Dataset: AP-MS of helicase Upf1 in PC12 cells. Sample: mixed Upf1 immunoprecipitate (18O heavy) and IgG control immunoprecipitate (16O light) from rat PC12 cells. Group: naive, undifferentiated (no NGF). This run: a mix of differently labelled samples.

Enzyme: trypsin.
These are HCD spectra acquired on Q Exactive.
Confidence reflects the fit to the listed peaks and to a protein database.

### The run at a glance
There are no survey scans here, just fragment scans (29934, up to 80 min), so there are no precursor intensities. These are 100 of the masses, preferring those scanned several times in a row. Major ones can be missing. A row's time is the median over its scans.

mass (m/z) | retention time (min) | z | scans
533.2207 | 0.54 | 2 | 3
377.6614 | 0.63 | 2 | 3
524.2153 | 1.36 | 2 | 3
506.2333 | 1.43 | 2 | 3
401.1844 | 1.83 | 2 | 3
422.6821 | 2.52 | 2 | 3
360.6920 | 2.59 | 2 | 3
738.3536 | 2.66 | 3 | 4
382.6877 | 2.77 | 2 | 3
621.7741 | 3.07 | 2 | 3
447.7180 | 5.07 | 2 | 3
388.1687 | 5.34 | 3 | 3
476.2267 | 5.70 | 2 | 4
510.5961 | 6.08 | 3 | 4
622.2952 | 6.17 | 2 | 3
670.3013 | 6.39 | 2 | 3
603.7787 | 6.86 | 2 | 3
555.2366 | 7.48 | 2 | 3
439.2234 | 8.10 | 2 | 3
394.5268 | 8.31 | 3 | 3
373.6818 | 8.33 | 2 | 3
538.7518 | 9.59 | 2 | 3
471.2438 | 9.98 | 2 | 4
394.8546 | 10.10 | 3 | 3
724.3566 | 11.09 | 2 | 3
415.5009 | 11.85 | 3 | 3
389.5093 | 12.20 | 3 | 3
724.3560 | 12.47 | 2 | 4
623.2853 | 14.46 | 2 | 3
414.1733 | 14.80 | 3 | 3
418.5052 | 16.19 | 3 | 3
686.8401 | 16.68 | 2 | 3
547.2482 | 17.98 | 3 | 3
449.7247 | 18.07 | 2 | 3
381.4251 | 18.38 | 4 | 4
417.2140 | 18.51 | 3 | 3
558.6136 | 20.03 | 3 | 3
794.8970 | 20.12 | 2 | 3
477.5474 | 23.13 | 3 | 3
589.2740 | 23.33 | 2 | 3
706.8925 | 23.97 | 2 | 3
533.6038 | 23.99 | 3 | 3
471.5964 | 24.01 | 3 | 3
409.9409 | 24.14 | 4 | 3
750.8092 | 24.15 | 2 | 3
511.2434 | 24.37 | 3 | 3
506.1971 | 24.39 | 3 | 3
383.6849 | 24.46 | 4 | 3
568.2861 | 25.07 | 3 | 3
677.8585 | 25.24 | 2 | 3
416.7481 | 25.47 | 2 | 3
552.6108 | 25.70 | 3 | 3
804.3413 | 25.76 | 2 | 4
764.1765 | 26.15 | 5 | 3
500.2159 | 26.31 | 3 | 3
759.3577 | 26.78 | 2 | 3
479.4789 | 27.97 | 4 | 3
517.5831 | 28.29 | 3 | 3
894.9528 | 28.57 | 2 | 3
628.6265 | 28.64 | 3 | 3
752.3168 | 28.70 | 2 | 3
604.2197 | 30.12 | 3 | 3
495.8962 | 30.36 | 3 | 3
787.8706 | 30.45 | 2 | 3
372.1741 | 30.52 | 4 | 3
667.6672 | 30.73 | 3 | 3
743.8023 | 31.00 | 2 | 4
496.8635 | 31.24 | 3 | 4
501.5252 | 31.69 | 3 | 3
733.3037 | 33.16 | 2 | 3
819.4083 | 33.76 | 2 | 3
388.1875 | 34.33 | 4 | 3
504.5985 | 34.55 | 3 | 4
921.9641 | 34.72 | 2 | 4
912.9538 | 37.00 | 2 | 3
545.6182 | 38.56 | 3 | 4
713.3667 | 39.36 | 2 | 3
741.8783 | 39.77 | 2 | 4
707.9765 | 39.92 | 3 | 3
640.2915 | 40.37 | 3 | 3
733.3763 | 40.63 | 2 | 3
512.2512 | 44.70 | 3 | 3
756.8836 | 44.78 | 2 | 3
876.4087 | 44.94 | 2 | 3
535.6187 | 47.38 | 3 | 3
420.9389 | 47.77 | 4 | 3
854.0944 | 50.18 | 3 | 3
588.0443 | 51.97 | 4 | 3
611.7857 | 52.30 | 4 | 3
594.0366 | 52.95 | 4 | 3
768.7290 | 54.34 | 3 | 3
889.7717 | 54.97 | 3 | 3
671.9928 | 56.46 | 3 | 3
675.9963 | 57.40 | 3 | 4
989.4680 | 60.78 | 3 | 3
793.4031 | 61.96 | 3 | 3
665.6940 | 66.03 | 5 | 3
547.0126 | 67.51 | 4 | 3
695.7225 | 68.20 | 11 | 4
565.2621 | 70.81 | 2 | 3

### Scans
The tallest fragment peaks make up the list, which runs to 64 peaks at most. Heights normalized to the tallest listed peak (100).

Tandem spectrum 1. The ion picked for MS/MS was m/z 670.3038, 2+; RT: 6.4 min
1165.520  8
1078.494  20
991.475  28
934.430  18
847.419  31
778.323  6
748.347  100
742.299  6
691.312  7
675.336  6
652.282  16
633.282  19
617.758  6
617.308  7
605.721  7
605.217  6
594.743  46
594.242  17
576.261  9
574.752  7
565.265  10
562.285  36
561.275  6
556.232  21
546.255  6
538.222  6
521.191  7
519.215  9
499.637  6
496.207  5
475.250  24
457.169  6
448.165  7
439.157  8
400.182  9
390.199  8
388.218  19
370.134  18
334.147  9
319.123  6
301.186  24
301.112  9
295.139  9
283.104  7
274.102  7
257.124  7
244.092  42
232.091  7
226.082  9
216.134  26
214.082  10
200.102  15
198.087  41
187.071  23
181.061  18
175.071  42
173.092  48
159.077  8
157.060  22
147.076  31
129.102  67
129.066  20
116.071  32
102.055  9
ID: SSSSGSVGESSSKGP (99%)
Peak annotations:
immonium E 102.055
y1 116.071
a2 147.076
b2-H2O 157.060
int(GE-CO) 159.077
y2 173.092
b2 175.071
int(GE) 187.071
int(SSG-H2O) 214.082
int(SK) 216.134
int(SSG) 232.091
b3-H2O 244.092
int(GES) 274.102
y3 301.186
int(SSSG) 319.123
y4 388.218
int(SSSK) 390.199
y5 475.250
y6 562.285
y13-NH3++ 574.752
y8 748.347
b9 778.323
y9 847.419
y10 934.430
y11 991.475
y12 1078.494
y13 1165.520

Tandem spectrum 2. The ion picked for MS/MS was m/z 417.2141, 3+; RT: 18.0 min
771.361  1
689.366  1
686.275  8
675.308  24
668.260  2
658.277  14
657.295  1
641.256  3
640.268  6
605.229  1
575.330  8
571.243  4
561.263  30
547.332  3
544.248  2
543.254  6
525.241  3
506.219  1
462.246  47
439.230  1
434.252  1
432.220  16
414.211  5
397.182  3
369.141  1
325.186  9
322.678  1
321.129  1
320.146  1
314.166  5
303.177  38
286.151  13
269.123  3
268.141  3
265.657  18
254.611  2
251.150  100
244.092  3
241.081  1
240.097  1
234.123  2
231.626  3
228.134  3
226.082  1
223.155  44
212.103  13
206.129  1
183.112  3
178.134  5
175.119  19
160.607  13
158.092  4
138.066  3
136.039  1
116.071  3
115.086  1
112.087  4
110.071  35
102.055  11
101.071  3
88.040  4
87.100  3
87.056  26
ID: HLPNLNEEQR (99%)
Peak annotations:
immonium N 87.056
immonium Q 101.071
immonium E 102.055
immonium H 110.071
immonium R-NH3 112.087
y1-NH3 158.092
y1 175.119
int(PN) 212.103
a2 223.155
int(NE-H2O) 226.082
int(NL) 228.134
b4++ 231.626
int(NE) 244.092
b2 251.150
y2-NH3 286.151
y2 303.177
int(LPN) 325.186
y3-H2O 414.211
y3 432.220
a4 434.252
int(PNLN) 439.230
b4 462.246
y4-H2O 543.254
a5 547.332
y4 561.263
b5 575.330
y5-H2O 657.295
y5-NH3 658.277
y5 675.308
b6 689.366
y6-NH3 771.361

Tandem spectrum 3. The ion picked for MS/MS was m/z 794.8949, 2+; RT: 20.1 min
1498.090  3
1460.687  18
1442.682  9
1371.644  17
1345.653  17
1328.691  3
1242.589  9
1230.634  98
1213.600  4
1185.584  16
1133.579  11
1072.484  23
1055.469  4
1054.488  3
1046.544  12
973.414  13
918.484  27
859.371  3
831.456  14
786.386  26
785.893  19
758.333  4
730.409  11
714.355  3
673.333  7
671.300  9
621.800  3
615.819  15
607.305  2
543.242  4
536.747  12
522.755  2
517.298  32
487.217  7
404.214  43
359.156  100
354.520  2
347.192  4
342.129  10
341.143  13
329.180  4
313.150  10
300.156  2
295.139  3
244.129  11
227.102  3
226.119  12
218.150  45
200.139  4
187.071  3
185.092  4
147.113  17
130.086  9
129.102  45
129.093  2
ID: KDDPSQSTNVLGEAK (99%)
Peak annotations:
y1-H2O 129.102
y1-NH3 130.086
y1 147.113
int(PS) 185.092
int(GE) 187.071
y2-H2O 200.139
y2 218.150
b2-H2O 226.119
b2-NH3 227.102
b2 244.129
int(PSQ-H2O) 295.139
int(LGE) 300.156
int(PSQ) 313.150
y3-H2O 329.180
b3-H2O 341.143
b3-NH3 342.129
y3 347.192
b3 359.156
y4 404.214
b9++ 487.217
y5 517.298
b10++ 536.747
b5 543.242
y12-NH3++ 607.305
y12++ 615.819
b12++ 621.800
b6 671.300
y13++ 673.333
y7 730.409
b7 758.333
precursor-H2O++ 785.893
precursor-NH3++ 786.386
y8 831.456
b8 859.371
y9 918.484
b9 973.414
y10 1046.544
b10-H2O 1054.488
b10-NH3 1055.469
b10 1072.484
y11 1133.579
b11 1185.584
y12-NH3 1213.600
y12 1230.634
b12 1242.589
y13 1345.653
b13 1371.644
b14 1442.682
y14 1460.687

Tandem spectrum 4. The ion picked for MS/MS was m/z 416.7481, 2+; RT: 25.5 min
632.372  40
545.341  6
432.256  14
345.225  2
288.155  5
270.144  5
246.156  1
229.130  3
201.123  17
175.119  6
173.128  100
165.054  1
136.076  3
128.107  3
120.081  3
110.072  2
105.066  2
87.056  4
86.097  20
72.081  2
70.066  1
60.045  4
ID: SISISVAR (99%)
Peak annotations:
a1 60.045
immonium V 72.081
immonium L/I 86.097
a2 173.128
y1 175.119
b2 201.123
y2-NH3 229.130
y2 246.156
b3-H2O 270.144
b3 288.155
y3 345.225
y4 432.256
y5 545.341
y6 632.372

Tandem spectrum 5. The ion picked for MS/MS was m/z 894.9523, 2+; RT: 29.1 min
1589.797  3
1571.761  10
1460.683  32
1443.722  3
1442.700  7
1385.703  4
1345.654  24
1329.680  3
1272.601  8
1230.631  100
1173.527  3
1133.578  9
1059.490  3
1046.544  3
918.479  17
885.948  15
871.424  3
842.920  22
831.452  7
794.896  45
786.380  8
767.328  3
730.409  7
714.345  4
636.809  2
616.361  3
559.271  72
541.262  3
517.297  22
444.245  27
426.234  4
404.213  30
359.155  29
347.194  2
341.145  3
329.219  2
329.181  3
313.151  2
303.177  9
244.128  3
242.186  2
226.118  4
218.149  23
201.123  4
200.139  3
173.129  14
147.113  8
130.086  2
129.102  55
Compared with scan 3, this peptide measures about 200.11 Da heavier. The peaks in common include scan 3's y7, y8, y9, y10, y11, y12, y13 and y14. Moved by the same mass: that scan's b2 to 444.245 (b4 here), b3 to 559.271 (b5 here), b6 to 871.424 (b8 here), b8 to 1059.490 (b10 here), b9 to 1173.527 (b11 here).
ID: SLKDDPSQSTNVLGEAK (99%)
Peak annotations:
y1-H2O 129.102
y1-NH3 130.086
y1 147.113
a2 173.129
y2-H2O 200.139
b2 201.123
y2 218.149
int(LK) 242.186
int(KD) 244.128
int(PSQ) 313.151
y3-H2O 329.181
b3 329.219
y3 347.194
int(KDD) 359.155
y4 404.213
b4-H2O 426.234
b4 444.245
y5 517.297
b5-H2O 541.262
b5 559.271
y6 616.361
b12++ 636.809
y7 730.409
b15++ 786.380
y15++ 794.896
y8 831.452
y16-NH3++ 842.920
b8 871.424
precursor-H2O++ 885.948
y9 918.479
y10 1046.544
b10 1059.490
y11 1133.578
b11 1173.527
y12 1230.631
b12 1272.601
y13 1345.654
b13 1385.703
b14 1442.700
y14 1460.683
b15 1571.761

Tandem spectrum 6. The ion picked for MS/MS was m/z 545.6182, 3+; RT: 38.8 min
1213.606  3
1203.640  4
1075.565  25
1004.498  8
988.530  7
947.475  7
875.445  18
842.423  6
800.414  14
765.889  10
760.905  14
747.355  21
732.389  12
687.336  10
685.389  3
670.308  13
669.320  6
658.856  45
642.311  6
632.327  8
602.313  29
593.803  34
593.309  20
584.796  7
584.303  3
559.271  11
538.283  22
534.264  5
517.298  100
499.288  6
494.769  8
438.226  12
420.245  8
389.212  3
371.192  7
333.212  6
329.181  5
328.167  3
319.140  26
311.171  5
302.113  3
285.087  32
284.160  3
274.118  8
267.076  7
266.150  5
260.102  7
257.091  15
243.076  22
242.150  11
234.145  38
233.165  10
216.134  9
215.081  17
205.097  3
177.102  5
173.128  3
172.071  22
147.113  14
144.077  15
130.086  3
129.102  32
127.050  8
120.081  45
ID: NGFIQSLKDDPSVSK (99%)
Peak annotations:
immonium F 120.081
y1-H2O 129.102
y1-NH3 130.086
a2 144.077
y1 147.113
b2 172.071
int(GF-CO) 177.102
int(GF) 205.097
y2-H2O 216.134
y2 234.145
int(IQ) 242.150
int(PSV-H2O) 266.150
int(PSV) 284.160
b3-NH3 302.113
int(IQS-H2O) 311.171
b3 319.140
int(IQS) 329.181
y3 333.212
int(PSVS) 371.192
y4 420.245
y8++ 438.226
y9++ 494.769
y5-H2O 499.288
y5 517.298
y10++ 538.283
y11-H2O++ 593.309
y11-NH3++ 593.803
y11++ 602.313
y6 632.327
y12++ 658.856
y13++ 732.389
y7 747.355
y14++ 760.905
y8 875.445
y9 988.530
y10 1075.565

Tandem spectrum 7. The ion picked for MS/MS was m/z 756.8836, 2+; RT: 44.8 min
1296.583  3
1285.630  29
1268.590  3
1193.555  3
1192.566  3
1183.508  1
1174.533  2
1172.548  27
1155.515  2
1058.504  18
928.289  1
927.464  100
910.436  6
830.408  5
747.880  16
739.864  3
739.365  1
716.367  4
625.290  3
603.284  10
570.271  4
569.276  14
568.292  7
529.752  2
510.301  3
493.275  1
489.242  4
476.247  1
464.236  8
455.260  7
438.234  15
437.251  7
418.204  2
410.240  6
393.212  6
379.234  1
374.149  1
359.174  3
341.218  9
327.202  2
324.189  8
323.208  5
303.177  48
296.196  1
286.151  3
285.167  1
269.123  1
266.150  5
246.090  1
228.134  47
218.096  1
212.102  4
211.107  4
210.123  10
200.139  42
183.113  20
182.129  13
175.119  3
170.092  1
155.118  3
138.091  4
ID: QVLNMPNLNADQR (99%)
Peak annotations:
y1 175.119
a2 200.139
b2-H2O 210.123
b2-NH3 211.107
int(PN) 212.102
int(NM-CO) 218.096
b2 228.134
int(NM) 246.090
y2-H2O 285.167
y2-NH3 286.151
y2 303.177
b3-H2O 323.208
b3-NH3 324.189
int(VLN) 327.202
b3 341.218
int(LNM) 359.174
y3 418.204
b4-H2O 437.251
b4-NH3 438.234
b4 455.260
y8++ 464.236
y4 489.242
y9++ 529.752
b5-H2O 568.292
b5-NH3 569.276
y5 603.284
int(PNLNAD) 625.290
y6 716.367
precursor-H2O++ 747.880
y7 830.408
y8-NH3 910.436
y8 927.464
y9 1058.504
y10-NH3 1155.515
y10 1172.548
b11-H2O 1192.566
b11-NH3 1193.555
y11 1285.630

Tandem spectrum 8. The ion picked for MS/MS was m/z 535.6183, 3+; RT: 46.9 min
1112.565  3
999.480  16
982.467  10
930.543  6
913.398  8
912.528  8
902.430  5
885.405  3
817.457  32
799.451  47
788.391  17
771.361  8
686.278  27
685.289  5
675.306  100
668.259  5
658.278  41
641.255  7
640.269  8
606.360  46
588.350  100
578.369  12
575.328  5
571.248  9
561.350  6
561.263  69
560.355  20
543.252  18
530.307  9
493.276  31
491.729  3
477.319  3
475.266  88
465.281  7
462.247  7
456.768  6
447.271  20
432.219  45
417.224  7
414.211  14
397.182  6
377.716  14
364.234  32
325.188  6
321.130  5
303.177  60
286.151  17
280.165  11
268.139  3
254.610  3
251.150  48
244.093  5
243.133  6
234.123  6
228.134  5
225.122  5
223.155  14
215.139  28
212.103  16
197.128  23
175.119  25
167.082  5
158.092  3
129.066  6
Relative to scan 2, this peptide measures about 355.21 Da heavier. Recurring here: that scan's y1, y2, y3, y4 and y5. Shifted by that mass: that scan's b2 to 606.360 (b5 here), b4 to 817.457 (b7 here), b5 to 930.543 (b8 here).
ID: EILHLPNLNEEQR (99%)
Peak annotations:
y1-NH3 158.092
y1 175.119
int(PN) 212.103
a2 215.139
int(LH-CO) 223.155
b2-H2O 225.122
int(NL) 228.134
b2 243.133
int(NE) 244.093
int(LH) 251.150
y2-NH3 286.151
y2 303.177
int(LPN) 325.188
int(ILH) 364.234
y3-H2O 414.211
y3 432.219
b8-H2O++ 456.768
int(HLPN) 462.247
a4 465.281
b4-H2O 475.266
int(ILHL) 477.319
y8-NH3++ 491.729
b4 493.276
y4-H2O 543.252
y4 561.263
a5 578.369
b5-H2O 588.350
b5 606.360
y5-NH3 658.278
y5 675.306
y6-NH3 771.361
y6 788.391
b7-H2O 799.451
b7 817.457
y7-NH3 885.405
y7 902.430
b8-H2O 912.528
b8 930.543
y8-NH3 982.467
y8 999.480
y9 1112.565

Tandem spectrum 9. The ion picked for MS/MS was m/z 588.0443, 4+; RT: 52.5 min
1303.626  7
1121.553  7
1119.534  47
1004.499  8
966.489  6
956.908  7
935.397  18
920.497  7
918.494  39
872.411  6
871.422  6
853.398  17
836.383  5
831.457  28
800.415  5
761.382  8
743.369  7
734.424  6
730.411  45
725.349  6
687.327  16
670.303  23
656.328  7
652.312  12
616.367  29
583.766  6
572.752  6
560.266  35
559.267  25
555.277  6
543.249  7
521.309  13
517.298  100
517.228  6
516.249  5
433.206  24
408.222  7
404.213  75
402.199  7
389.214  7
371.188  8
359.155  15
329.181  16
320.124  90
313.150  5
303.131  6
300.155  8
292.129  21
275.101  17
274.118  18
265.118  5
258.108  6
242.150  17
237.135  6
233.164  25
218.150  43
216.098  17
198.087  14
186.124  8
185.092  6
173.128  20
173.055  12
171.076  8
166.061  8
Against scan 5, this peptide measures about 560.26 Da heavier. Recurring here: scan 5's y2, y4, y5, y6, y7, y8 and y9. Moved by the same mass: that scan's b2 to 761.382 (b7 here), b4 to 1004.499 (b9 here), b5 to 1119.534 (b10 here).
ID: N[Deamidated]GFIQSLKDDPSQSTNVLGEAK (98%)
Peak annotations:
b2 173.055
int(PS) 185.092
int(QS-H2O) 198.087
int(QS) 216.098
y2 218.150
int(IQ) 242.150
int(GEA) 258.108
a3 292.129
int(LGE) 300.155
int(SQS) 303.131
int(PSQ) 313.150
b3 320.124
y3-H2O 329.181
int(KDD) 359.155
int(STNV) 402.199
y4 404.213
b4 433.206
y5 517.298
b5-H2O 543.249
b10++ 560.266
y6 616.367
b12++ 652.312
y7 730.411
b7-H2O 743.369
b7 761.382
y8 831.457
y9 918.494
b9 1004.499
b10 1119.534
b12 1303.626

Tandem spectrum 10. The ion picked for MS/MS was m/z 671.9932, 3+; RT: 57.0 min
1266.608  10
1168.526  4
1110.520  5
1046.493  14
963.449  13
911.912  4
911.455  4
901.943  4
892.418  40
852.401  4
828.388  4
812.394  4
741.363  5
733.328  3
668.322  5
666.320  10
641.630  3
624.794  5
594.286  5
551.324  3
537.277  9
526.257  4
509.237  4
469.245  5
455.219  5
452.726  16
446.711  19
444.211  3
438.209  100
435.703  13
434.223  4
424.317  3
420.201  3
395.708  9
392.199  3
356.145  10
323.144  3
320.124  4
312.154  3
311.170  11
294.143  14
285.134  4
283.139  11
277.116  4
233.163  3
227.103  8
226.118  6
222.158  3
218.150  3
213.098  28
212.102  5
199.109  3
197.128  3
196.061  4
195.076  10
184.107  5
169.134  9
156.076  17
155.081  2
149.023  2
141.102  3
ID: NPVDEIVHFAPEEVPQGH (99%)
Peak annotations:
y1 156.076
int(PV-CO) 169.134
a2 184.107
b2-NH3 195.076
int(PV) 197.128
int(PE-CO) 199.109
b2 212.102
y2 213.098
int(PQ) 226.118
int(PE) 227.103
int(PQG) 283.139
int(HF) 285.134
b3-NH3 294.143
b3 311.170
int(PVD) 312.154
y3-H2O 323.144
int(PEE) 356.145
y4-H2O 420.201
y4 438.209
b8-NH3++ 444.211
y8++ 446.711
b8++ 452.726
b9++ 526.257
y5 537.277
y6 666.320
b6 668.322
y15++ 852.401
y8 892.418
y16++ 901.943
y9 963.449
y10 1110.520

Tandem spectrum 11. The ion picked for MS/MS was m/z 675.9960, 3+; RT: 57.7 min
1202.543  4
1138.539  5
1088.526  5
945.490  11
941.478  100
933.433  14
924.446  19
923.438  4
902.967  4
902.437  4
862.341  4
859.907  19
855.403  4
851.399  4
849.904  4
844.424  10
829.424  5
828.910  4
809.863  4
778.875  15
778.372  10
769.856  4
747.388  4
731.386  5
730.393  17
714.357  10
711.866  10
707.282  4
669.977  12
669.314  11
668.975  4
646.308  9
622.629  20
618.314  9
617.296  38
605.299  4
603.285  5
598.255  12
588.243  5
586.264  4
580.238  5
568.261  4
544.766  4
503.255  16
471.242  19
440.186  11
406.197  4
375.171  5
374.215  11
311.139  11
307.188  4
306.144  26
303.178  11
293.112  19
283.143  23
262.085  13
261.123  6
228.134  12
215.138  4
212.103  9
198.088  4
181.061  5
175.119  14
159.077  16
ID: SAFYEILNM[Oxidation]PNLNEAQR (99%)
Peak annotations:
b2 159.077
y1 175.119
int(PN) 212.103
int(LN) 228.134
int(NM[Oxidation]) 262.085
int(FY-CO) 283.143
int(YE) 293.112
y2 303.178
b3 306.144
int(FY) 311.139
y3 374.215
int(LNM[Oxidation]) 375.171
int(YEI) 406.197
y8++ 471.242
y4 503.255
y9++ 544.766
b5-H2O 580.238
b5 598.255
y5 617.296
y6 730.393
y7 844.424
y8-NH3 924.446
y8 941.478
y9 1088.526
y10 1202.543

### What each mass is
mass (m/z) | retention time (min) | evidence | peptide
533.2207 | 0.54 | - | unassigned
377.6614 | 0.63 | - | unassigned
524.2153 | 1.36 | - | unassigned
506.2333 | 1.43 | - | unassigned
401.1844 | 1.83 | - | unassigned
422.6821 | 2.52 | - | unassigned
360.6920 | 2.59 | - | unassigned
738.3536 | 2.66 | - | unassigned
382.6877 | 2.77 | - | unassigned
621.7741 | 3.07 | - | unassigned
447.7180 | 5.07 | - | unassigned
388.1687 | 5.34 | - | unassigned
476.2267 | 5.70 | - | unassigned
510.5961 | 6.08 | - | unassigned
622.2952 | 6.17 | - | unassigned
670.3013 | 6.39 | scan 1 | SSSSGSVGESSSKGP
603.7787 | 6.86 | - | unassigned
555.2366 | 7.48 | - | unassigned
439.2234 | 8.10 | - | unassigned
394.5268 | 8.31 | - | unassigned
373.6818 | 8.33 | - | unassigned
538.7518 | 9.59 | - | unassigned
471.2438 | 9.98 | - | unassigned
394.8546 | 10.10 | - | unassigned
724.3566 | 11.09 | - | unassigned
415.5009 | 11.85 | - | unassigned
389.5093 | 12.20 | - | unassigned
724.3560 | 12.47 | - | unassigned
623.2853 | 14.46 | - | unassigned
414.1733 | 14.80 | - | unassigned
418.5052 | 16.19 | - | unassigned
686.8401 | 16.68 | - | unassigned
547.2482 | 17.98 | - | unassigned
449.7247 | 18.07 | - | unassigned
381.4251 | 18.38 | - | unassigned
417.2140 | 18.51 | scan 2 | HLPNLNEEQR
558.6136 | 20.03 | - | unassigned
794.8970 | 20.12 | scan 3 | KDDPSQSTNVLGEAK
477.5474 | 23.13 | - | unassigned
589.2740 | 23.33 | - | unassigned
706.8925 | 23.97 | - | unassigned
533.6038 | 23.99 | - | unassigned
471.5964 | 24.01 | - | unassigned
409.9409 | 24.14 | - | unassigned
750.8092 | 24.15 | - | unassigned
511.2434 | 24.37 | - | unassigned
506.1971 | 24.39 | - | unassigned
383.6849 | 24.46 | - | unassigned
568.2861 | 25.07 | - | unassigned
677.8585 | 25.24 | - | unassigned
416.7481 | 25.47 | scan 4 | SISISVAR
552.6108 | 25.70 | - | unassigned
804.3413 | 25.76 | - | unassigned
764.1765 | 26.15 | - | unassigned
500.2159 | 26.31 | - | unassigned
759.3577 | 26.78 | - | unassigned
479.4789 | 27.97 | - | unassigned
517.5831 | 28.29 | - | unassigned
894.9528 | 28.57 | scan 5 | SLKDDPSQSTNVLGEAK
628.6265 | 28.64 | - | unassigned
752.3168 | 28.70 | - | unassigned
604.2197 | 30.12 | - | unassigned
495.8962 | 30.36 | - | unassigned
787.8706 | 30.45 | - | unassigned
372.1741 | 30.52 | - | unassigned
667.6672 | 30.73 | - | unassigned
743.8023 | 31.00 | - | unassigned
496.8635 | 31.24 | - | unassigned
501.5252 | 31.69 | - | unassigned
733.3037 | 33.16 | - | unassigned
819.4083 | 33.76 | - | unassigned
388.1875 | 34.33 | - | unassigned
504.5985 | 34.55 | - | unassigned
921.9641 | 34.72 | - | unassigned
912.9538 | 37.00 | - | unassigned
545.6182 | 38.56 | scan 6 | NGFIQSLKDDPSVSK
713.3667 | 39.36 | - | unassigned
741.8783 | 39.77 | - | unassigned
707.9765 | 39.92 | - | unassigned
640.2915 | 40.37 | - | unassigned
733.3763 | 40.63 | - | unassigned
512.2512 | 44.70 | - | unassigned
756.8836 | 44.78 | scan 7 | QVLNMPNLNADQR
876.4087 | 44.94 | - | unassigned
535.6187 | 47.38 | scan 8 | EILHLPNLNEEQR
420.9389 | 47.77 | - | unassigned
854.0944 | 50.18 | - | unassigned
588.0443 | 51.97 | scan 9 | N[Deamidated]GFIQSLKDDPSQSTNVLGEAK
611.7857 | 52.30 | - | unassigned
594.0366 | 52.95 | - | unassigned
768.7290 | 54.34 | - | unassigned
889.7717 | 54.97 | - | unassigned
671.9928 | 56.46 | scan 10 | NPVDEIVHFAPEEVPQGH
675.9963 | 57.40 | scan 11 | SAFYEILNM[Oxidation]PNLNEAQR
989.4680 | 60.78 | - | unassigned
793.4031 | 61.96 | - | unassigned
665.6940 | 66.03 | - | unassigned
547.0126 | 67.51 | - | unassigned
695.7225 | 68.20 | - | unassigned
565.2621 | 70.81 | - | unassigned